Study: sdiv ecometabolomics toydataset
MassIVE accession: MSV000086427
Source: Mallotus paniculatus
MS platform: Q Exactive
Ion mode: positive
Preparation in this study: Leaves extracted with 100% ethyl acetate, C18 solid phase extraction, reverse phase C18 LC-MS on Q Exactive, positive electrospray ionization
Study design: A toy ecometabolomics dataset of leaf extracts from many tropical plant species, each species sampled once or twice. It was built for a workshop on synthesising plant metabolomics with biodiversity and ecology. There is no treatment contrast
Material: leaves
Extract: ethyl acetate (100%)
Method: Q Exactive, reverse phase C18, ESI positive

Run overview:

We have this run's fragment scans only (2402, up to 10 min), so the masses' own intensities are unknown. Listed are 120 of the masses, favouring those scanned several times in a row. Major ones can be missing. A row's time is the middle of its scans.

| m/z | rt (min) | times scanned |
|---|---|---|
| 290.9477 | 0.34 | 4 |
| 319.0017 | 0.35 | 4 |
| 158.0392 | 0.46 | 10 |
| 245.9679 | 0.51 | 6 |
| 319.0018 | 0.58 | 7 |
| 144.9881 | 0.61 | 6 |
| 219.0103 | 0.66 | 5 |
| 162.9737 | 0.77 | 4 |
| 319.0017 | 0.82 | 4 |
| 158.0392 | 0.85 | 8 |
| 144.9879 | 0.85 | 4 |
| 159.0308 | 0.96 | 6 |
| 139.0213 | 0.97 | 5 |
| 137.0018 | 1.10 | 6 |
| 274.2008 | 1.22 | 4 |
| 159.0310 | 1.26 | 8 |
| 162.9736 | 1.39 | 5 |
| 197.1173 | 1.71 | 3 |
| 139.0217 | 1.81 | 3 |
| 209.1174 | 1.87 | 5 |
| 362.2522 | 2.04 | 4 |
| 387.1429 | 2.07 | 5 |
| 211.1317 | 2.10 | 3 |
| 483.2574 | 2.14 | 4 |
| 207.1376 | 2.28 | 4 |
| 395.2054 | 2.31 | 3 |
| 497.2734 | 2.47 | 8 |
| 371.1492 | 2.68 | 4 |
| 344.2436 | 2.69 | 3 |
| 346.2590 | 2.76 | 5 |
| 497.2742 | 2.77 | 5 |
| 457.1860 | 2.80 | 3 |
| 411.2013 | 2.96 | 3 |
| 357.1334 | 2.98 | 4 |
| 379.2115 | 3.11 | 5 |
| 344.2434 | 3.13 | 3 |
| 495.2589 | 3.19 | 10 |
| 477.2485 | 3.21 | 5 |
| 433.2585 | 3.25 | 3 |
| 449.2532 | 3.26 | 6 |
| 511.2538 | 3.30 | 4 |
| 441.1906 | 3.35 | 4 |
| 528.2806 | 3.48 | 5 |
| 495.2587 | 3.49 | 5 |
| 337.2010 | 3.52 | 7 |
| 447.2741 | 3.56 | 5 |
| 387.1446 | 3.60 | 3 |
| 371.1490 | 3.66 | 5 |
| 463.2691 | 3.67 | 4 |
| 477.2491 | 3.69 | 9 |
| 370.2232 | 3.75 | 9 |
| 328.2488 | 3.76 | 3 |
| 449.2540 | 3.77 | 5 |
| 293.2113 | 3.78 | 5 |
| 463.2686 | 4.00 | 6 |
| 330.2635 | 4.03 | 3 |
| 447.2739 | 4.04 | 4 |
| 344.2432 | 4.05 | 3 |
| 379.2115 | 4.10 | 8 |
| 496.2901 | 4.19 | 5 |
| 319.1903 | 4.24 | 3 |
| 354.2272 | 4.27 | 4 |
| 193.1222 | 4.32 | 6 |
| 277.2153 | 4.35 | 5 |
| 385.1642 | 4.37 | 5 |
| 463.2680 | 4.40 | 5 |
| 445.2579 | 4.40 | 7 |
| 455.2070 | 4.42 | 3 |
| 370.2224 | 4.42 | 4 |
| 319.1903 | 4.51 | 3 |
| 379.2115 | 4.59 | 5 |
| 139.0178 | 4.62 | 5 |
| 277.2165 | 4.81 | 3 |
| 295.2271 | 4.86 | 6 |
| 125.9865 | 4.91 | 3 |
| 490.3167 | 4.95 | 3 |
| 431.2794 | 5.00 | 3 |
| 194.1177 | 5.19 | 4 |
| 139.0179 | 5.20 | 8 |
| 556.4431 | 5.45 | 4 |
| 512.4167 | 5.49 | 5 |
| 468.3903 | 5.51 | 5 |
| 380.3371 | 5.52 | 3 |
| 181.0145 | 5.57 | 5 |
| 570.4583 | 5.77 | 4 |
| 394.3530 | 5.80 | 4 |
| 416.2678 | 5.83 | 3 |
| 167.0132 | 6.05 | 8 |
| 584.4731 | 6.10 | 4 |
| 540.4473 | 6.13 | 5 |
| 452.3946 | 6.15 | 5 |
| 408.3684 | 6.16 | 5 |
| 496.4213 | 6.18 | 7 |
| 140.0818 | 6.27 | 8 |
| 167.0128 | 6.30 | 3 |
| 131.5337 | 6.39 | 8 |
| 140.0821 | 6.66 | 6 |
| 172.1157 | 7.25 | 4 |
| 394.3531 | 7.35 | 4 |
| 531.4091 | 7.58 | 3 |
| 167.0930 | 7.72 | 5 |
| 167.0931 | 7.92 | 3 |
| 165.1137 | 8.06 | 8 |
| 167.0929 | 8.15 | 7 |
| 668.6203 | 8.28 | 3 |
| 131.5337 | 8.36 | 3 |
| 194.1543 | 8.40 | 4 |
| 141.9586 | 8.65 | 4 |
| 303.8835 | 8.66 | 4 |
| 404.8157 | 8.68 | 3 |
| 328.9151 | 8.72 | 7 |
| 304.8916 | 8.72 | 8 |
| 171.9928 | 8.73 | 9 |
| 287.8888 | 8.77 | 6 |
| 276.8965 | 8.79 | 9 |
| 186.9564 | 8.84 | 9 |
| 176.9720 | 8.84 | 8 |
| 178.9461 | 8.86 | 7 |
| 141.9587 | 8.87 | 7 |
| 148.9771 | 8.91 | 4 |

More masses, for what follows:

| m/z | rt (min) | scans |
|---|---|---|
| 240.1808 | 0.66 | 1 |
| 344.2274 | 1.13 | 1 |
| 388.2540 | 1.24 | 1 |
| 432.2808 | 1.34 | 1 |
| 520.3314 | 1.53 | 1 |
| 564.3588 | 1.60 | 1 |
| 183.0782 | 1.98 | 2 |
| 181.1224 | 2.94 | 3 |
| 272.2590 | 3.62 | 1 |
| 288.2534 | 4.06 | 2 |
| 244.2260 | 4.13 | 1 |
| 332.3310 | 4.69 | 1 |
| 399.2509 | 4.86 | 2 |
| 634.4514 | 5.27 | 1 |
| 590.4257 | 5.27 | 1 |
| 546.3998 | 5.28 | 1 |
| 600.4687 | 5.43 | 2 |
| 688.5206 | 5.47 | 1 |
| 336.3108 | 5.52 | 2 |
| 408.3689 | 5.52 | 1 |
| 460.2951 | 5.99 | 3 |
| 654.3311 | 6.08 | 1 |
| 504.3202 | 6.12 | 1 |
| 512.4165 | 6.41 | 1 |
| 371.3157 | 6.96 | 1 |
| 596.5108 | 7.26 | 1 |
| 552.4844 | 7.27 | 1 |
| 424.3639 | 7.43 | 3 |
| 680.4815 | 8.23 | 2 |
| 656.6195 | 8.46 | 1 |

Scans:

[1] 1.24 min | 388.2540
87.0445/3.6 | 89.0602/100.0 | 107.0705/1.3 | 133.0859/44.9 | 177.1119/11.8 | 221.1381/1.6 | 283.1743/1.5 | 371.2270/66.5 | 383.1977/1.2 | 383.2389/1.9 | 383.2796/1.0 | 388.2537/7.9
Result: [M+NH4]+ of C16H34O9: Octaethylene glycol, OCCOCCOCCOCCOCCOCCOCCOCCO. Confidence 0.92. Likely class: Organooxygen compounds.
Fragment ions:
- 388.2537 = precursor
- 371.2270 = C16H35O9+ (loss of NH3)
- 177.1119 = C8H17O4+ (piece *CCOCCOCCOCCO)
- 133.0859 = C6H13O3+ (piece *CCOCCOCCO)
- 89.0602 = C4H9O2+ (piece *CCOCCO)
Structure candidates for C16H34O9 [M+NH4]+, most likely first:
- Octaethylene glycol, OCCOCCOCCOCCOCCOCCOCCOCCO, p=0.92
- none of these, p=0.08

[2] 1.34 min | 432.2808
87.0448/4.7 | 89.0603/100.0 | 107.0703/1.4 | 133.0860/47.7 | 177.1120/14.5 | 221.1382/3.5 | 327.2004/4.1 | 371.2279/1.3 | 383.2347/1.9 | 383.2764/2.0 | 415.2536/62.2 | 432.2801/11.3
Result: [M+NH4]+ of C18H38O10, probably Nonaethylene glycol, OCCOCCOCCOCCOCCOCCOCCOCCOCCO. Confidence 0.88. Likely class: Organooxygen compounds.
Fragment ions:
- 432.2801 = precursor
- 415.2536 = C18H39O10+ (loss of NH3)
- 327.2004 = C14H31O8+ (piece *OCCOCCOCCOCCOCCOCCOCCO)
- 177.1120 = C8H17O4+ (piece *CCOCCOCCOCCO)
- 133.0860 = C6H13O3+ (piece *CCOCCOCCO)
- 89.0603 = C4H9O2+ (piece *CCOCCO)
- 87.0448 = C4H7O2+
Structure candidates for C18H38O10 [M+NH4]+, most likely first:
- Nonaethylene glycol, OCCOCCOCCOCCOCCOCCOCCOCCOCCO, p=0.88
- none of these, p=0.12

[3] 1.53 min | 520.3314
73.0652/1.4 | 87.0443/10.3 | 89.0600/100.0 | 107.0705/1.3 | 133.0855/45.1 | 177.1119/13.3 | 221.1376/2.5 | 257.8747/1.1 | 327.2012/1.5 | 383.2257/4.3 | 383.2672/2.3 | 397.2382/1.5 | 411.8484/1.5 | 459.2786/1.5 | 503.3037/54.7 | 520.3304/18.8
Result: [M+NH4]+ of C22H46O12: undecaethylene glycol, OCCOCCOCCOCCOCCOCCOCCOCCOCCOCCOCCO. Confidence 0.94. Likely class: Organooxygen compounds.
Fragment ions:
- 520.3304 = precursor
- 177.1119 = C8H17O4+ (piece *CCOCCOCCOCCO)
- 133.0855 = C6H13O3+ (piece *CCOCCOCCO)
- 89.0600 = C4H9O2+ (piece *CCOCCO)
- 87.0443 = C4H7O2+
Structure candidates for C22H46O12 [M+NH4]+, most likely first:
- undecaethylene glycol, OCCOCCOCCOCCOCCOCCOCCOCCOCCOCCOCCO, p=0.94
- none of these, p=0.06

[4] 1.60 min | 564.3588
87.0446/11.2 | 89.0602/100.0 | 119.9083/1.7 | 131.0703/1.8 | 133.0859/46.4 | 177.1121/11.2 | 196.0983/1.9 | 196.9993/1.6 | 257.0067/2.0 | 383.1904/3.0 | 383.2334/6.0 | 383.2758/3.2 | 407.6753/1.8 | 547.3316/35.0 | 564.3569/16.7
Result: C24H50O13, [M+NH4]+: dodecaethylene glycol or an isomer (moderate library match). OCCOCCOCCOCCOCCOCCOCCOCCOCCOCCOCCOCCO. (Organic oxygen compounds > Organooxygen compounds).
Fragment ions:
- 564.3569 = precursor
- 547.3316 = C24H51O13+ (loss of NH3)
- 177.1121 = C8H17O4+
- 133.0859 = C6H13O3+
- 131.0703 = C6H11O3+
- 89.0602 = C4H9O2+
- 87.0446 = C4H7O2+

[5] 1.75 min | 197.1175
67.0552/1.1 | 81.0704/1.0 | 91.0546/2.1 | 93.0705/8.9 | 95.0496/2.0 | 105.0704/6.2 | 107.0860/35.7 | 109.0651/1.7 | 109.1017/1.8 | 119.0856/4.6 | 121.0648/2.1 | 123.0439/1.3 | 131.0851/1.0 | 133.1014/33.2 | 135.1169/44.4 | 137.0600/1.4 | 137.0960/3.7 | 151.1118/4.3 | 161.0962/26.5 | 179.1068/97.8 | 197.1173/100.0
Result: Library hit: Loliolide; C11H16O3; [M+H]+; O1C(=O)C=C2C(C)(C)CC(O)CC12C. Regioisomers cannot be ruled out by MS2. Compound class: Benzofurans.
Fragment ions:
- 197.1173 = precursor
- 179.1068 = C11H15O2+ (loss of H2O)
- 161.0962 = C11H13O+ (loss of 2 H2O)
- 151.1118 = C10H15O+ (loss of CH2O2)
- 137.0960 = C9H13O+ (loss of C2H4O2)
- 137.0600 = C8H9O2+ (loss of C3H8O)
- 135.1169 = C10H15+ (loss of CH2O3)
- 133.1014 = C10H13+ (loss of CH2O2 + H2O)
- 131.0851 = C10H11+
- 123.0439 = C7H7O2+ (loss of C4H10O)
- 121.0648 = C8H9O+ (loss of C3H8O2)
- 119.0856 = C9H11+ (loss of C2H6O3)
- 109.1017 = C8H13+ (loss of C3H4O3)
- 109.0651 = C7H9O+ (loss of C4H8O2)
- 107.0860 = C8H11+ (loss of C3H6O3)
- 105.0704 = C8H9+ (loss of C3H8O3)
- 95.0496 = C6H7O+
- 93.0705 = C7H9+
- 91.0546 = C7H7+
- 81.0704 = C6H9+

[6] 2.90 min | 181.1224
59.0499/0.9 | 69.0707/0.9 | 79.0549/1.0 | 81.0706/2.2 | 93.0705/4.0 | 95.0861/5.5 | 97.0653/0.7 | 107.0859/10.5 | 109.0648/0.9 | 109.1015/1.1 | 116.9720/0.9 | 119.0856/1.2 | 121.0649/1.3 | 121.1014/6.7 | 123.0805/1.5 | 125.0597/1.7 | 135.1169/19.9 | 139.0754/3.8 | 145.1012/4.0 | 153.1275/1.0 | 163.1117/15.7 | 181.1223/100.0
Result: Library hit: Dihydroactinidiolide; C11H16O2; [M+H]+; CC1(C)CCCC2(C)OC(=O)C=C12. (Organoheterocyclic compounds > Benzofurans).
Fragment ions:
- 181.1223 = precursor
- 163.1117 = C11H15O+ (loss of H2O)
- 153.1275 = C10H17O+ (loss of CO)
- 145.1012 = C11H13+ (loss of 2 H2O)
- 139.0754 = C8H11O2+ (loss of C3H6)
- 135.1169 = C10H15+ (loss of CH2O2)
- 125.0597 = C7H9O2+ (loss of C4H8)
- 123.0805 = C8H11O+ (loss of C3H6O)
- 121.1014 = C9H13+ (loss of C2H4O2)
- 121.0649 = C8H9O+ (loss of C3H8O)
- 119.0856 = C9H11+ (loss of C2H6O2)
- 109.1015 = C8H13+ (loss of C3H4O2)
- 107.0859 = C8H11+ (loss of C3H6O2)
- 97.0653 = C6H9O+ (loss of C5H8O)
- 95.0861 = C7H11+ (loss of C4H6O2)
- 93.0705 = C7H9+ (loss of C4H8O2)
- 81.0706 = C6H9+
- 79.0549 = C6H7+
- 69.0707 = C5H9+
- 59.0499 = C3H7O+

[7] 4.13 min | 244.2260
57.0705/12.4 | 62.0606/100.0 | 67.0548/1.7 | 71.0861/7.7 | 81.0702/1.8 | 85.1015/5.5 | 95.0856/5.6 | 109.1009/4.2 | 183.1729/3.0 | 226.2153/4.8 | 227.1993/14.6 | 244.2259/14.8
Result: Neutral formula C14H29NO2 ([M+H]+); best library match N-lauroylethanolamine, SMILES C(CCCCCCC)CCCC(=O)NCCO. Lipid shorthand: NAE 12:0. The spectrum does not place double bonds or branches. Class: Organic nitrogen compounds > Organonitrogen compounds.
Fragment ions:
- 244.2259 = precursor
- 109.1009 = C8H13+
- 95.0856 = C7H11+
- 81.0702 = C6H9+
- 71.0861 = C5H11+
- 67.0548 = C5H7+
- 62.0606 = C2H8NO+
- 57.0705 = C4H9+

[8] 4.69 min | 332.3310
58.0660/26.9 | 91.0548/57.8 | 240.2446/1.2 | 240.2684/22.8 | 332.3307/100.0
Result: Benzyl-dimethyl-tetradecylammonium, CCCCCCCCCCCCCC[N+](C)(C)Cc1ccccc1 or a close isomer (C23H42N, [M]+). Confidence 0.97. Likely class: Benzene and substituted derivatives.
Fragment ions:
- 332.3307 = precursor
- 240.2684 = C16H34N+ (loss of C7H8)
- 91.0548 = C7H7+
- 58.0660 = C3H8N+

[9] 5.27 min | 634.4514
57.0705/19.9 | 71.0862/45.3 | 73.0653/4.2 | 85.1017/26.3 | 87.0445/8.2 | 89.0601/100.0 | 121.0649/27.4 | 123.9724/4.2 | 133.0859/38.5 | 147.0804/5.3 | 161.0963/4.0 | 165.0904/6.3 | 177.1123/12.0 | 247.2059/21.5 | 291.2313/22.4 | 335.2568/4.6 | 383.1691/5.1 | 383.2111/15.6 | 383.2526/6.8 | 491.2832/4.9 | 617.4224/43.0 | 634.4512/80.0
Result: [M+NH4]+ of C33H60O10; best candidate, uncertain: Nonoxynol-9, CCCCCCCCCc1ccc(OCCOCCOCCOCCOCCOCCOCCOCCOCCO)cc1. Confidence 0.53.
Fragment ions:
- 634.4512 = precursor
- 291.2313 = C19H31O2+
- 247.2059 = C17H27O+
- 177.1123 = C8H17O4+
- 147.0804 = C10H11O+
- 133.0859 = C6H13O3+
- 121.0649 = C8H9O+
- 89.0601 = C4H9O2+
- 87.0445 = C4H7O2+
- 85.1017 = C6H13+
- 73.0653 = C4H9O+
- 71.0862 = C5H11+
- 57.0705 = C4H9+
Structure candidates for C33H60O10 [M+NH4]+, most likely first:
- Nonoxynol-9, CCCCCCCCCc1ccc(OCCOCCOCCOCCOCCOCCOCCOCCOCCO)cc1, p=0.53
- CCCCCCC(C)(C)c1ccc(OCCOCCOCCOCCOCCOCCOCCOCCOCCO)cc1, p=0.08
- CCC(C)CC(C)(CC)c1ccc(OCCOCCOCCOCCOCCOCCOCCOCCOCCO)cc1, p=0.06
- CCC(C)CCC(CC)c1ccc(OCCOCCOCCOCCOCCOCCOCCOCCOCCO)cc1, p=0.06
- none of these, p=0.27

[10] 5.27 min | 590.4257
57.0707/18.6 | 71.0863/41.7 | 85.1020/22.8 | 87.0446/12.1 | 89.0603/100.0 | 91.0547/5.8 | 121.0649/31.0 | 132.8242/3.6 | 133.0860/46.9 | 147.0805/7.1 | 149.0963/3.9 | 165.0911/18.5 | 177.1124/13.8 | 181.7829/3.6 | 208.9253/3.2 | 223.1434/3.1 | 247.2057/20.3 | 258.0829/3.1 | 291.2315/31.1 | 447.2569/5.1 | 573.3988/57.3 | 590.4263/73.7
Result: Tentatively CCCCCCCCCc1ccc(OCCOCCOCCOCCOCCOCCOCCOCCO)cc1 or a related isomer (C31H56O9, [M+NH4]+). Confidence 0.53. Likely class: Phenol ethers.
Fragment ions:
- 590.4263 = precursor
- 573.3988 = C31H57O9+ (loss of NH3)
- 291.2315 = C19H31O2+
- 247.2057 = C17H27O+
- 165.0911 = C10H13O2+
- 147.0805 = C10H11O+
- 121.0649 = C8H9O+
- 91.0547 = C7H7+
- 87.0446 = C4H7O2+
- 85.1020 = C6H13+
- 71.0863 = C5H11+
- 57.0707 = C4H9+
Structure candidates for C31H56O9 [M+NH4]+, most likely first:
- CCCCCCCCCc1ccc(OCCOCCOCCOCCOCCOCCOCCOCCO)cc1, p=0.42
- CCCCCCC(C)(C)c1ccc(OCCOCCOCCOCCOCCOCCOCCOCCO)cc1, p=0.07
- CCC(C)CCC(CC)c1ccc(OCCOCCOCCOCCOCCOCCOCCOCCO)cc1, p=0.03
- none of these, p=0.48

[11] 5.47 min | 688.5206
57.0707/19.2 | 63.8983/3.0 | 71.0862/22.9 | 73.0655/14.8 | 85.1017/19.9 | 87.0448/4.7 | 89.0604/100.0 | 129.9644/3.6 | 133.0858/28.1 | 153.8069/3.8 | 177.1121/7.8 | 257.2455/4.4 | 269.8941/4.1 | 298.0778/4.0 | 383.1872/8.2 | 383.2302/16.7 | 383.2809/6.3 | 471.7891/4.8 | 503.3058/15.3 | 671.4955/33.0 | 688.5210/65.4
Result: Tentatively CCCCCCCCCCCCOCCOCCOCCOCCOCCOCCOCCOCCOCCOCCOCCO or a related isomer (C34H70O12, [M+NH4]+). Confidence 0.54. Likely class: Organooxygen compounds.
Fragment ions:
- 688.5210 = precursor
- 671.4955 = C34H71O12+ (loss of NH3)
- 503.3058 = C22H47O12+
- 177.1121 = C8H17O4+
- 133.0858 = C6H13O3+
- 89.0604 = C4H9O2+
- 87.0448 = C4H7O2+
- 85.1017 = C6H13+
- 73.0655 = C4H9O+
- 71.0862 = C5H11+
- 57.0707 = C4H9+

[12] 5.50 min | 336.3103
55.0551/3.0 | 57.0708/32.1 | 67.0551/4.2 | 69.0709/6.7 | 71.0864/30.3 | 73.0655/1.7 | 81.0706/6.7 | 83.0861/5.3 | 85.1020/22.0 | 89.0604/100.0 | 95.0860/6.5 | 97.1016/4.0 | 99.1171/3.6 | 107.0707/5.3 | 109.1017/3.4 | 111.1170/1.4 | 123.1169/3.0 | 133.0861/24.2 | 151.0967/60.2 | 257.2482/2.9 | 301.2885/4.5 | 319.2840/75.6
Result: [M+NH4]+ of C18H38O4; probably Triethylene Glycol Monododecyl Ether, CCCCCCCCCCCCOCCOCCOCCO or a near isomer. Confidence 0.78. Likely class: Organooxygen compounds.
Fragment ions:
- 319.2840 = C18H39O4+ (loss of NH3)
- 151.0967 = C6H15O4+
- 107.0707 = C4H11O3+
- 97.1016 = C7H13+
- 95.0860 = C7H11+
- 85.1020 = C6H13+
- 83.0861 = C6H11+
- 81.0706 = C6H9+
- 71.0864 = C5H11+
- 69.0709 = C5H9+
- 67.0551 = C5H7+
- 57.0708 = C4H9+

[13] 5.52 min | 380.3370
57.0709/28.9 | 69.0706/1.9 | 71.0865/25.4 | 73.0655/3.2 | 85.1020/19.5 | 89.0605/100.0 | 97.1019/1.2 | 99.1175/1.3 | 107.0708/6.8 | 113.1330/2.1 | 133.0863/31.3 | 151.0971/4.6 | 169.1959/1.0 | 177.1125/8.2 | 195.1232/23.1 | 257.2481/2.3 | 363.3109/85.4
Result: [M+NH4]+ of C20H42O5; probably 3,6,9,12-Tetraoxatetracosan-1-ol, CCCCCCCCCCCCOCCOCCOCCOCCO or a near isomer. Confidence 0.78. Likely class: Organooxygen compounds.
Fragment ions:
- 363.3109 = C20H43O5+ (loss of NH3)
- 195.1232 = C8H19O5+
- 151.0971 = C6H15O4+
- 107.0708 = C4H11O3+
- 85.1020 = C6H13+
- 71.0865 = C5H11+
- 57.0709 = C4H9+

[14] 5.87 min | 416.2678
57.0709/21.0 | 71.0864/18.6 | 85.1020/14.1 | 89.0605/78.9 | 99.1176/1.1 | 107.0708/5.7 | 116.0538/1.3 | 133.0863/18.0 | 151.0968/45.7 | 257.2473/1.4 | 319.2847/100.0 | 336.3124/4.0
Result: Tentatively 2-[2-(2-dodecoxyethoxy)ethoxy]ethyl hydrogen sulfate, CCCCCCCCCCCCOCCOCCOCCOS(=O)(=O)O or a related isomer (C18H38O7S, [M+NH4]+). Confidence 0.69. Likely class: Organic sulfuric acids and derivatives.
Fragment ions:
- 319.2847 = C18H39O4+ (loss of H3NO3S)
- 151.0968 = C6H15O4+
- 133.0863 = C6H13O3+
- 107.0708 = C4H11O3+
- 89.0605 = C4H9O2+
- 85.1020 = C6H13+
- 71.0864 = C5H11+
- 57.0709 = C4H9+

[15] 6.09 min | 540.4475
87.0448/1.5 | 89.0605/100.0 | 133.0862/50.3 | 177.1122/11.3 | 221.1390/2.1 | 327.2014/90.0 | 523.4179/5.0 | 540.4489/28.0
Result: Tentatively CCCCCCCCCCCCCCOCCOCCOCCOCCOCCOCCOCCO or a related isomer (C28H58O8, [M+NH4]+). Confidence 0.61. Likely class: Organooxygen compounds.
Fragment ions:
- 540.4489 = precursor
- 327.2014 = C14H31O8+

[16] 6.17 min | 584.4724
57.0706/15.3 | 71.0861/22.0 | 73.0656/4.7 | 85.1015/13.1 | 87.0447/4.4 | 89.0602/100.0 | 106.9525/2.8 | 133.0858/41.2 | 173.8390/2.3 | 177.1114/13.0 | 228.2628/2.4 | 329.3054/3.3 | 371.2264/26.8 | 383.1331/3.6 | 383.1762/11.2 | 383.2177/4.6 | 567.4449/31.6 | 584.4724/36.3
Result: [M+NH4]+ of C30H62O9; probably CCCCCCCCCCCCCCOCCOCCOCCOCCOCCOCCOCCOCCO or a near isomer. Confidence 0.71. Likely class: Organooxygen compounds.
Fragment ions:
- 584.4724 = precursor
- 567.4449 = C30H63O9+ (loss of NH3)
- 371.2264 = C16H35O9+
- 133.0858 = C6H13O3+
- 89.0602 = C4H9O2+
- 87.0447 = C4H7O2+
- 85.1015 = C6H13+
- 73.0656 = C4H9O+
- 71.0861 = C5H11+
- 57.0706 = C4H9+

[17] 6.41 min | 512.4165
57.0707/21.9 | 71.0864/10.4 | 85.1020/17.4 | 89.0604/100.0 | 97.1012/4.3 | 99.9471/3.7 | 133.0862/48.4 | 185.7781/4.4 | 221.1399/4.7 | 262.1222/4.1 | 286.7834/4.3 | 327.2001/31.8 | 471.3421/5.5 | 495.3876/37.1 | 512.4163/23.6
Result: Tentatively Dodecylheptaglycol, CCCCCCCCCCCCOCCOCCOCCOCCOCCOCCOCCO or a related isomer (C26H54O8, [M+NH4]+). Confidence 0.66. Likely class: Organooxygen compounds.
Fragment ions:
- 512.4163 = precursor
- 495.3876 = C26H55O8+ (loss of NH3)
- 221.1399 = C10H21O5+
- 133.0862 = C6H13O3+
- 97.1012 = C7H13+
- 89.0604 = C4H9O2+
- 85.1020 = C6H13+
- 71.0864 = C5H11+
- 57.0707 = C4H9+

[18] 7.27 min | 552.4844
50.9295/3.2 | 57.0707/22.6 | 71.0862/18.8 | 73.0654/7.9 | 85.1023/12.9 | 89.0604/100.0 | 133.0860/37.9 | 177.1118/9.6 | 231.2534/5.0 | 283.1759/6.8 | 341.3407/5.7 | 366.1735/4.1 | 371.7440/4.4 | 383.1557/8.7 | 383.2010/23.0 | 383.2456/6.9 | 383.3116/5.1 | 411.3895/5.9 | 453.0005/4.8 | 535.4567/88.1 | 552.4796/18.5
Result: Tentatively CCCCCCCCCCCCCCCCCCOCCOCCOCCOCCOCCOCCO or a related isomer (C30H62O7, [M+NH4]+). Confidence 0.61. Likely class: Organooxygen compounds.
Fragment ions:
- 552.4796 = precursor
- 535.4567 = C30H63O7+ (loss of NH3)
- 283.1759 = C12H27O7+
- 85.1023 = C6H13+
- 73.0654 = C4H9O+
- 71.0862 = C5H11+
- 57.0707 = C4H9+

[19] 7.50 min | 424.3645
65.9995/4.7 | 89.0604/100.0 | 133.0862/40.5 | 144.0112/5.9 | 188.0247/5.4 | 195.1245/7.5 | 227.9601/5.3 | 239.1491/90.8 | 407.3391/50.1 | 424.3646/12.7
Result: [M+NH4]+ of C22H46O6; probably Laureth-5, CCCCCCCCCCCCOCCOCCOCCOCCOCCO or a near isomer. Confidence 0.74. Likely class: Organooxygen compounds.
Fragment ions:
- 424.3646 = precursor
- 407.3391 = C22H47O6+ (loss of NH3)
- 239.1491 = C10H23O6+
Structure candidates for C22H46O6 [M+NH4]+, most likely first:
- Laureth-5, CCCCCCCCCCCCOCCOCCOCCOCCOCCO, p=0.28
- CCCCCCCCCCC(C)OCCOCCOCCOCCOCCO, p=0.17
- CCCCCCCCCC(CC)OCCOCCOCCOCCOCCO, p=0.09
- CCCCCCCC(CCCC)OCCOCCOCCOCCOCCO, p=0.04
- none of these, p=0.42

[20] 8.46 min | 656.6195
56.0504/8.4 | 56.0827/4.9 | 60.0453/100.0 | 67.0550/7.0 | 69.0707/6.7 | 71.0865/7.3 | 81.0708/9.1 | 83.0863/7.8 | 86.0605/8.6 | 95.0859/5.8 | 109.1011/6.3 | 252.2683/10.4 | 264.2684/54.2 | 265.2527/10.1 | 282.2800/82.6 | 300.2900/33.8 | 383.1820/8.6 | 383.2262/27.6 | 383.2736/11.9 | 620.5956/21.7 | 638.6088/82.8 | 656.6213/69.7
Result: Tentatively the lipid Cer 40:0;O4 (C40H81NO5, [M+H]+). Confidence 0.55.
Fragment ions:
- 656.6213 = precursor
- 638.6088 = C40H80NO4+ (loss of H2O)
- 620.5956 = C40H78NO3+ (loss of 2 H2O)
- 300.2900 = C18H38NO2+
- 282.2800 = C18H36NO+
- 265.2527 = C18H33O+
- 264.2684 = C18H34N+
- 252.2683 = C17H34N+
- 109.1011 = C8H13+
- 95.0859 = C7H11+
- 86.0605 = C4H8NO+
- 83.0863 = C6H11+
- 81.0708 = C6H9+
- 71.0865 = C5H11+
- 69.0707 = C5H9+
- 67.0550 = C5H7+
- 60.0453 = C2H6NO+
- 56.0504 = C3H6N+

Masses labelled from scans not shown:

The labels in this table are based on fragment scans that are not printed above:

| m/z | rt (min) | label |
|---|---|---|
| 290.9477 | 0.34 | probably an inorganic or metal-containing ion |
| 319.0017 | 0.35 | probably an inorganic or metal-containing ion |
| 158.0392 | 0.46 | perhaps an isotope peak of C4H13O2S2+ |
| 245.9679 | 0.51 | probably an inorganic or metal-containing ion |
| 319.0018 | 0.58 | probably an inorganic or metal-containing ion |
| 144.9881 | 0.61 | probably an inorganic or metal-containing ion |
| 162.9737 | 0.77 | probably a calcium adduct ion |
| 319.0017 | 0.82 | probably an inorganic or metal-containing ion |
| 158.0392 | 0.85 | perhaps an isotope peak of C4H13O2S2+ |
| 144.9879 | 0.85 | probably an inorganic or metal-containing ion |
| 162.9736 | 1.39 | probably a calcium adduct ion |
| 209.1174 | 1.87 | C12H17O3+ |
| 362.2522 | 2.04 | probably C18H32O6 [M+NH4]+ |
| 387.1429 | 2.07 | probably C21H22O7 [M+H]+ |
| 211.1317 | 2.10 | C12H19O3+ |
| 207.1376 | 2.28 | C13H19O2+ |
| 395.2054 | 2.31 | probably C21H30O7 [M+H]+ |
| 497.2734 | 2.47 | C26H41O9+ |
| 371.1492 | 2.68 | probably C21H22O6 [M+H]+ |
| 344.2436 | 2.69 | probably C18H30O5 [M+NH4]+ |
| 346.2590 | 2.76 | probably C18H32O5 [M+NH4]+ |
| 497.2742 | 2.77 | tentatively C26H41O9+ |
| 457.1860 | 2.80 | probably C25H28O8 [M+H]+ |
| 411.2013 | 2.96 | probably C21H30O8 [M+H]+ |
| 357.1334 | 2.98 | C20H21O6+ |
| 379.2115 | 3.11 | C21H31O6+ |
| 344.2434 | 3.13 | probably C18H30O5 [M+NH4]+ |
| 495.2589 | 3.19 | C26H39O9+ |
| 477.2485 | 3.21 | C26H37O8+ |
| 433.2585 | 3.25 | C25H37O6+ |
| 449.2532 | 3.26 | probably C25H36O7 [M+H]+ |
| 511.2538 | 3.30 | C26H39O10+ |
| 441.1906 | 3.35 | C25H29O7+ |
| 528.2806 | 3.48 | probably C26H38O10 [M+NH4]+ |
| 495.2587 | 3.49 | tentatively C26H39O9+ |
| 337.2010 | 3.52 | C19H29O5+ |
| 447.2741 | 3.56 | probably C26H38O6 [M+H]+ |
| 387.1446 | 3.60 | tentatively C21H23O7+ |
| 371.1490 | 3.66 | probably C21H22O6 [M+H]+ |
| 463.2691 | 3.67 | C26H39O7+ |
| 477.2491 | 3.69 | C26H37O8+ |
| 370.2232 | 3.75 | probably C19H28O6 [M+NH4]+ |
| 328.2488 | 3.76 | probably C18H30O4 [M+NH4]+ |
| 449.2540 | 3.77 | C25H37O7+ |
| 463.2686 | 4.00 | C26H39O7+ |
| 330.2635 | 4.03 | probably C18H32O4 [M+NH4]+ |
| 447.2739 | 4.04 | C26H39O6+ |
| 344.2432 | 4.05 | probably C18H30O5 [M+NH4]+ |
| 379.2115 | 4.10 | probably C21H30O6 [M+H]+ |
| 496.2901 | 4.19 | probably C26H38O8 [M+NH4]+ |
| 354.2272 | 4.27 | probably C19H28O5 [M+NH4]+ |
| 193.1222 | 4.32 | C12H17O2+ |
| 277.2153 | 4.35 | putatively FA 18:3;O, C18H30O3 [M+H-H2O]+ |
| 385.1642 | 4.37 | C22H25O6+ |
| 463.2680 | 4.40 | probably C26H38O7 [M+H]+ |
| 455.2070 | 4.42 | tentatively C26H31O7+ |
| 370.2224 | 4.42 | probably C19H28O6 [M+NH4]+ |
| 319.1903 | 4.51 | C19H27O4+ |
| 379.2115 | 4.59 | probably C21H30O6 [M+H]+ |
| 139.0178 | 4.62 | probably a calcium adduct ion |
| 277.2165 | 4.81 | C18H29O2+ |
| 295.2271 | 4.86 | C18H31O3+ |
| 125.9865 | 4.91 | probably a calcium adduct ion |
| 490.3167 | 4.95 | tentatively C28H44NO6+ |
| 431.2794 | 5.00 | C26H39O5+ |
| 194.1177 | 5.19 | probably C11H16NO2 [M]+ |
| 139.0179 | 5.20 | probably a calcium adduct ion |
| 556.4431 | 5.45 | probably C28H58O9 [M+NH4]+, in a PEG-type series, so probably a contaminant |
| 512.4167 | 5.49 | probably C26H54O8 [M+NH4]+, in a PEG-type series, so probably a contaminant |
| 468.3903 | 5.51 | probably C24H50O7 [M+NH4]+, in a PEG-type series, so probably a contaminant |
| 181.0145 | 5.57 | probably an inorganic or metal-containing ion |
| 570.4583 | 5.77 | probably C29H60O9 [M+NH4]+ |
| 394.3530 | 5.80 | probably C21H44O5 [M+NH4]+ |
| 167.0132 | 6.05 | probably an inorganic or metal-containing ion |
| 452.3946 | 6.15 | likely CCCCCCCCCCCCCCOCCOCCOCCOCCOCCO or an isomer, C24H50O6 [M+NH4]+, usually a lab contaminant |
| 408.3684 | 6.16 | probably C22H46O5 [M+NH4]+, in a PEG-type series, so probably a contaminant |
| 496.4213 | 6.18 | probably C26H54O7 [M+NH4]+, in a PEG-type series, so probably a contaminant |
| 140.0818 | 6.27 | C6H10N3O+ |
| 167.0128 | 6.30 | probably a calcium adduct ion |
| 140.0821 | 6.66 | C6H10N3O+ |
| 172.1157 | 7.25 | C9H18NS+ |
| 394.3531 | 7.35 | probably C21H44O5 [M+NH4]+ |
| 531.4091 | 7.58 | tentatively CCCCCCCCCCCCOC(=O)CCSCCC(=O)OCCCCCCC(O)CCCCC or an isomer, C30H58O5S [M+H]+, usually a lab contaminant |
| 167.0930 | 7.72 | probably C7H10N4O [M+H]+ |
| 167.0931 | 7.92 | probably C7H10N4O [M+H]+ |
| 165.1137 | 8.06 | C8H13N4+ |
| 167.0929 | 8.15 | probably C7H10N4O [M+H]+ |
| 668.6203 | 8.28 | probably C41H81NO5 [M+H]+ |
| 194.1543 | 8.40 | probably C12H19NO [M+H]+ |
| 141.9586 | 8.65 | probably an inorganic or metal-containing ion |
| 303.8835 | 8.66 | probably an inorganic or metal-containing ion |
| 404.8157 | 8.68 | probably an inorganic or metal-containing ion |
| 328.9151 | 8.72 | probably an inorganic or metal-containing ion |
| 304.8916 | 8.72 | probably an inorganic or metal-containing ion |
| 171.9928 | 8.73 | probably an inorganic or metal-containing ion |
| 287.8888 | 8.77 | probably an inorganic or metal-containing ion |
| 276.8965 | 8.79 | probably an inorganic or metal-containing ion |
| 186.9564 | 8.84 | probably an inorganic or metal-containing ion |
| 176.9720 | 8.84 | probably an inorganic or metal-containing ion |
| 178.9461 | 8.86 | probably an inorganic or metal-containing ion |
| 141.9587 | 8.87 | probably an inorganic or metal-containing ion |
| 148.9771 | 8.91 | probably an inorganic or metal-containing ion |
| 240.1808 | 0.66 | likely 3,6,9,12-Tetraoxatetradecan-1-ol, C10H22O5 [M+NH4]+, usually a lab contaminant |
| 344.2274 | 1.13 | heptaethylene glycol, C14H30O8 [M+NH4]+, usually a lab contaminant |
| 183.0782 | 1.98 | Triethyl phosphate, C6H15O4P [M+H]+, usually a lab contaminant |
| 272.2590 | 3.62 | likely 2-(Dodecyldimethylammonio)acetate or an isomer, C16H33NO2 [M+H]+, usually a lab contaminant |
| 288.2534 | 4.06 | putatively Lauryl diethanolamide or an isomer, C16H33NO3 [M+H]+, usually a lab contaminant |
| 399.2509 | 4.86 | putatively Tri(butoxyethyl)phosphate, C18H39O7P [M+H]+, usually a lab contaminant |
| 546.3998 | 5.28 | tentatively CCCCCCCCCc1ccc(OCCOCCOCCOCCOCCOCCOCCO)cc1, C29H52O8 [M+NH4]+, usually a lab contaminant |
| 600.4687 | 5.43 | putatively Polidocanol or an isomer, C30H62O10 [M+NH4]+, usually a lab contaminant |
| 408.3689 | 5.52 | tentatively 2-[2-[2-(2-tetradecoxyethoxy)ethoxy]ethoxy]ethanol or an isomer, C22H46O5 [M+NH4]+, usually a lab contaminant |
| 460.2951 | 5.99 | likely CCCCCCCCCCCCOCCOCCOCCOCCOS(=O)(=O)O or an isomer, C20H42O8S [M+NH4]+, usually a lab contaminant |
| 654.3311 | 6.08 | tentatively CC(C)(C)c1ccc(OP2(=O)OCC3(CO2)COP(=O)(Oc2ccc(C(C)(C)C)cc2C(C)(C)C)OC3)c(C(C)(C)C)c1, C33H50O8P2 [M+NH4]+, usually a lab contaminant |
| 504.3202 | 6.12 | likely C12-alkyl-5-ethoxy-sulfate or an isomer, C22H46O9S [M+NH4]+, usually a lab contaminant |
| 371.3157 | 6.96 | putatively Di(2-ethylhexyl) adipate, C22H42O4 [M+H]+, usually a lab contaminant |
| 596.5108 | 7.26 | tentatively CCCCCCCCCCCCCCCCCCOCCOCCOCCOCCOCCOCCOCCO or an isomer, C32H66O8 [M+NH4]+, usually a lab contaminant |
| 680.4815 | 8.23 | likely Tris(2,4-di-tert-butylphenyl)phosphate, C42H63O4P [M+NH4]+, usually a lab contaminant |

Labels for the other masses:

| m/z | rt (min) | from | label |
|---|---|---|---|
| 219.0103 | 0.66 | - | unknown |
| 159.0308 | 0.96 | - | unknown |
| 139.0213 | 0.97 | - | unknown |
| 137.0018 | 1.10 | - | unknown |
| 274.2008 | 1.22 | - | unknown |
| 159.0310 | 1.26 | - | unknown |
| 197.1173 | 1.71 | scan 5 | putatively Loliolide, C11H16O3 [M+H]+ |
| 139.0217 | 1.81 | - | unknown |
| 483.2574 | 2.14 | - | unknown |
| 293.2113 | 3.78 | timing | probably [M+H-H2O]+ of the molecule that gives 328.2488 (C18H30O4) |
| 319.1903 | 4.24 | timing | probably [M+H-H2O]+ of the molecule that gives 354.2272 (C19H28O5) |
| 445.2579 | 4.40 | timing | probably [M+H-H2O]+ of the molecule that gives 463.2680 (C26H38O7) |
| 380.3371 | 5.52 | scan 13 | likely 3,6,9,12-Tetraoxatetracosan-1-ol or an isomer, C20H42O5 [M+NH4]+, usually a lab contaminant |
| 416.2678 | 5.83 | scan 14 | tentatively 2-[2-(2-dodecoxyethoxy)ethoxy]ethyl hydrogen sulfate or an isomer, C18H38O7S [M+NH4]+, usually a lab contaminant |
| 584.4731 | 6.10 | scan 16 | likely CCCCCCCCCCCCCCOCCOCCOCCOCCOCCOCCOCCOCCO or an isomer, C30H62O9 [M+NH4]+, usually a lab contaminant |
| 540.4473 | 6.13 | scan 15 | tentatively CCCCCCCCCCCCCCOCCOCCOCCOCCOCCOCCOCCO or an isomer, C28H58O8 [M+NH4]+, usually a lab contaminant |
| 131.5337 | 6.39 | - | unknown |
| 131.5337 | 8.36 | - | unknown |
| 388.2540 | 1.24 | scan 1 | Octaethylene glycol, C16H34O9 [M+NH4]+, usually a lab contaminant |
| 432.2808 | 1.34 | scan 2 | likely Nonaethylene glycol, C18H38O10 [M+NH4]+, usually a lab contaminant |
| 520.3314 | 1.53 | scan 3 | undecaethylene glycol, C22H46O12 [M+NH4]+, usually a lab contaminant |
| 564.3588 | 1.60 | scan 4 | tentatively dodecaethylene glycol or an isomer, C24H50O13 [M+NH4]+, usually a lab contaminant |
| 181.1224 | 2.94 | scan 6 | putatively Dihydroactinidiolide, C11H16O2 [M+H]+ |
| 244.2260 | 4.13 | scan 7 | putatively N-lauroylethanolamine or an isomer, C14H29NO2 [M+H]+ |
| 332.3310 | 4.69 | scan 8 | Benzyl-dimethyl-tetradecylammonium or an isomer, C23H42N [M]+, usually a lab contaminant |
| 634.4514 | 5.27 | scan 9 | tentatively Nonoxynol-9, C33H60O10 [M+NH4]+, usually a lab contaminant |
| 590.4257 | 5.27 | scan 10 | tentatively CCCCCCCCCc1ccc(OCCOCCOCCOCCOCCOCCOCCOCCO)cc1 or an isomer, C31H56O9 [M+NH4]+, usually a lab contaminant |
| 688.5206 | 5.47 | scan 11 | tentatively CCCCCCCCCCCCOCCOCCOCCOCCOCCOCCOCCOCCOCCOCCOCCO or an isomer, C34H70O12 [M+NH4]+, usually a lab contaminant |
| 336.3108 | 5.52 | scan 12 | likely Triethylene Glycol Monododecyl Ether or an isomer, C18H38O4 [M+NH4]+, usually a lab contaminant |
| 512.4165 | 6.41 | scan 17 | tentatively Dodecylheptaglycol or an isomer, C26H54O8 [M+NH4]+, usually a lab contaminant |
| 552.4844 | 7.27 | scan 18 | tentatively CCCCCCCCCCCCCCCCCCOCCOCCOCCOCCOCCOCCO or an isomer, C30H62O7 [M+NH4]+, usually a lab contaminant |
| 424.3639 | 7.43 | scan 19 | likely Laureth-5 or an isomer, C22H46O6 [M+NH4]+, usually a lab contaminant |
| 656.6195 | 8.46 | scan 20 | tentatively Cer 40:0;O4, C40H81NO5 [M+H]+ |

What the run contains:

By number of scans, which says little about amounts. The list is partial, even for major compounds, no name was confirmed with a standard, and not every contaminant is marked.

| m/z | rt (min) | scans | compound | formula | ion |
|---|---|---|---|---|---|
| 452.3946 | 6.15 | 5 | likely CCCCCCCCCCCCCCOCCOCCOCCOCCOCCO or an isomer, usually a lab contaminant | C24H50O6 | [M+NH4]+ |
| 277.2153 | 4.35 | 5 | putatively FA 18:3;O | C18H30O3 | [M+H-H2O]+ |
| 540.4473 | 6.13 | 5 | tentatively CCCCCCCCCCCCCCOCCOCCOCCOCCOCCOCCOCCO or an isomer, usually a lab contaminant | C28H58O8 | [M+NH4]+ |
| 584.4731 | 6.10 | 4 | likely CCCCCCCCCCCCCCOCCOCCOCCOCCOCCOCCOCCOCCO or an isomer, usually a lab contaminant | C30H62O9 | [M+NH4]+ |
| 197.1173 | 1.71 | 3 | putatively Loliolide | C11H16O3 | [M+H]+ |
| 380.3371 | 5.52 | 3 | likely 3,6,9,12-Tetraoxatetracosan-1-ol or an isomer, usually a lab contaminant | C20H42O5 | [M+NH4]+ |
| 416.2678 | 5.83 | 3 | tentatively 2-[2-(2-dodecoxyethoxy)ethoxy]ethyl hydrogen sulfate or an isomer, usually a lab contaminant | C18H38O7S | [M+NH4]+ |
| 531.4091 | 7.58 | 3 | tentatively CCCCCCCCCCCCOC(=O)CCSCCC(=O)OCCCCCCC(O)CCCCC or an isomer, usually a lab contaminant | C30H58O5S | [M+H]+ |
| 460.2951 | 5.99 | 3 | likely CCCCCCCCCCCCOCCOCCOCCOCCOS(=O)(=O)O or an isomer, usually a lab contaminant | C20H42O8S | [M+NH4]+ |
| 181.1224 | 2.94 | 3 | putatively Dihydroactinidiolide | C11H16O2 | [M+H]+ |
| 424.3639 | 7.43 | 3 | likely Laureth-5 or an isomer, usually a lab contaminant | C22H46O6 | [M+NH4]+ |
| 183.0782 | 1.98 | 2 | Triethyl phosphate, usually a lab contaminant | C6H15O4P | [M+H]+ |
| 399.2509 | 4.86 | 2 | putatively Tri(butoxyethyl)phosphate, usually a lab contaminant | C18H39O7P | [M+H]+ |
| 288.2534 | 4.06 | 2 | putatively Lauryl diethanolamide or an isomer, usually a lab contaminant | C16H33NO3 | [M+H]+ |
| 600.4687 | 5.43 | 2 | putatively Polidocanol or an isomer, usually a lab contaminant | C30H62O10 | [M+NH4]+ |
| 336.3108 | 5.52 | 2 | likely Triethylene Glycol Monododecyl Ether or an isomer, usually a lab contaminant | C18H38O4 | [M+NH4]+ |
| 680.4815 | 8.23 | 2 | likely Tris(2,4-di-tert-butylphenyl)phosphate, usually a lab contaminant | C42H63O4P | [M+NH4]+ |
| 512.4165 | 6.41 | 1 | tentatively Dodecylheptaglycol or an isomer, usually a lab contaminant | C26H54O8 | [M+NH4]+ |
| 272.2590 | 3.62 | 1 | likely 2-(Dodecyldimethylammonio)acetate or an isomer, usually a lab contaminant | C16H33NO2 | [M+H]+ |
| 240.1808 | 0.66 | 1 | likely 3,6,9,12-Tetraoxatetradecan-1-ol, usually a lab contaminant | C10H22O5 | [M+NH4]+ |
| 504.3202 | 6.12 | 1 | likely C12-alkyl-5-ethoxy-sulfate or an isomer, usually a lab contaminant | C22H46O9S | [M+NH4]+ |
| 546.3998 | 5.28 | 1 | tentatively CCCCCCCCCc1ccc(OCCOCCOCCOCCOCCOCCOCCO)cc1, usually a lab contaminant | C29H52O8 | [M+NH4]+ |
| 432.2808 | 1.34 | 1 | likely Nonaethylene glycol, usually a lab contaminant | C18H38O10 | [M+NH4]+ |
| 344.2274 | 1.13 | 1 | heptaethylene glycol, usually a lab contaminant | C14H30O8 | [M+NH4]+ |
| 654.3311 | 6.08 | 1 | tentatively CC(C)(C)c1ccc(OP2(=O)OCC3(CO2)COP(=O)(Oc2ccc(C(C)(C)C)cc2C(C)(C)C)OC3)c(C(C)(C)C)c1, usually a lab contaminant | C33H50O8P2 | [M+NH4]+ |
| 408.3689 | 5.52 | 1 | tentatively 2-[2-[2-(2-tetradecoxyethoxy)ethoxy]ethoxy]ethanol or an isomer, usually a lab contaminant | C22H46O5 | [M+NH4]+ |
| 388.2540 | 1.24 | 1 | Octaethylene glycol, usually a lab contaminant | C16H34O9 | [M+NH4]+ |
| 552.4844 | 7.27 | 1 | tentatively CCCCCCCCCCCCCCCCCCOCCOCCOCCOCCOCCOCCO or an isomer, usually a lab contaminant | C30H62O7 | [M+NH4]+ |
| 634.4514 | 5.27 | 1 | tentatively Nonoxynol-9, usually a lab contaminant | C33H60O10 | [M+NH4]+ |
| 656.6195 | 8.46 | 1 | tentatively Cer 40:0;O4 | C40H81NO5 | [M+H]+ |
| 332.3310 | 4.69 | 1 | Benzyl-dimethyl-tetradecylammonium or an isomer, usually a lab contaminant | C23H42N | [M]+ |
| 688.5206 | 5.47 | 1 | tentatively CCCCCCCCCCCCOCCOCCOCCOCCOCCOCCOCCOCCOCCOCCOCCO or an isomer, usually a lab contaminant | C34H70O12 | [M+NH4]+ |
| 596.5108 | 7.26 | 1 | tentatively CCCCCCCCCCCCCCCCCCOCCOCCOCCOCCOCCOCCOCCO or an isomer, usually a lab contaminant | C32H66O8 | [M+NH4]+ |
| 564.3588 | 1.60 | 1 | tentatively dodecaethylene glycol or an isomer, usually a lab contaminant | C24H50O13 | [M+NH4]+ |
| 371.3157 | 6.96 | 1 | putatively Di(2-ethylhexyl) adipate, usually a lab contaminant | C22H42O4 | [M+H]+ |
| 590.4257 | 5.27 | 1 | tentatively CCCCCCCCCc1ccc(OCCOCCOCCOCCOCCOCCOCCOCCO)cc1 or an isomer, usually a lab contaminant | C31H56O9 | [M+NH4]+ |
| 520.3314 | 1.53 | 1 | undecaethylene glycol, usually a lab contaminant | C22H46O12 | [M+NH4]+ |
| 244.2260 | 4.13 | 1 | putatively N-lauroylethanolamine or an isomer | C14H29NO2 | [M+H]+ |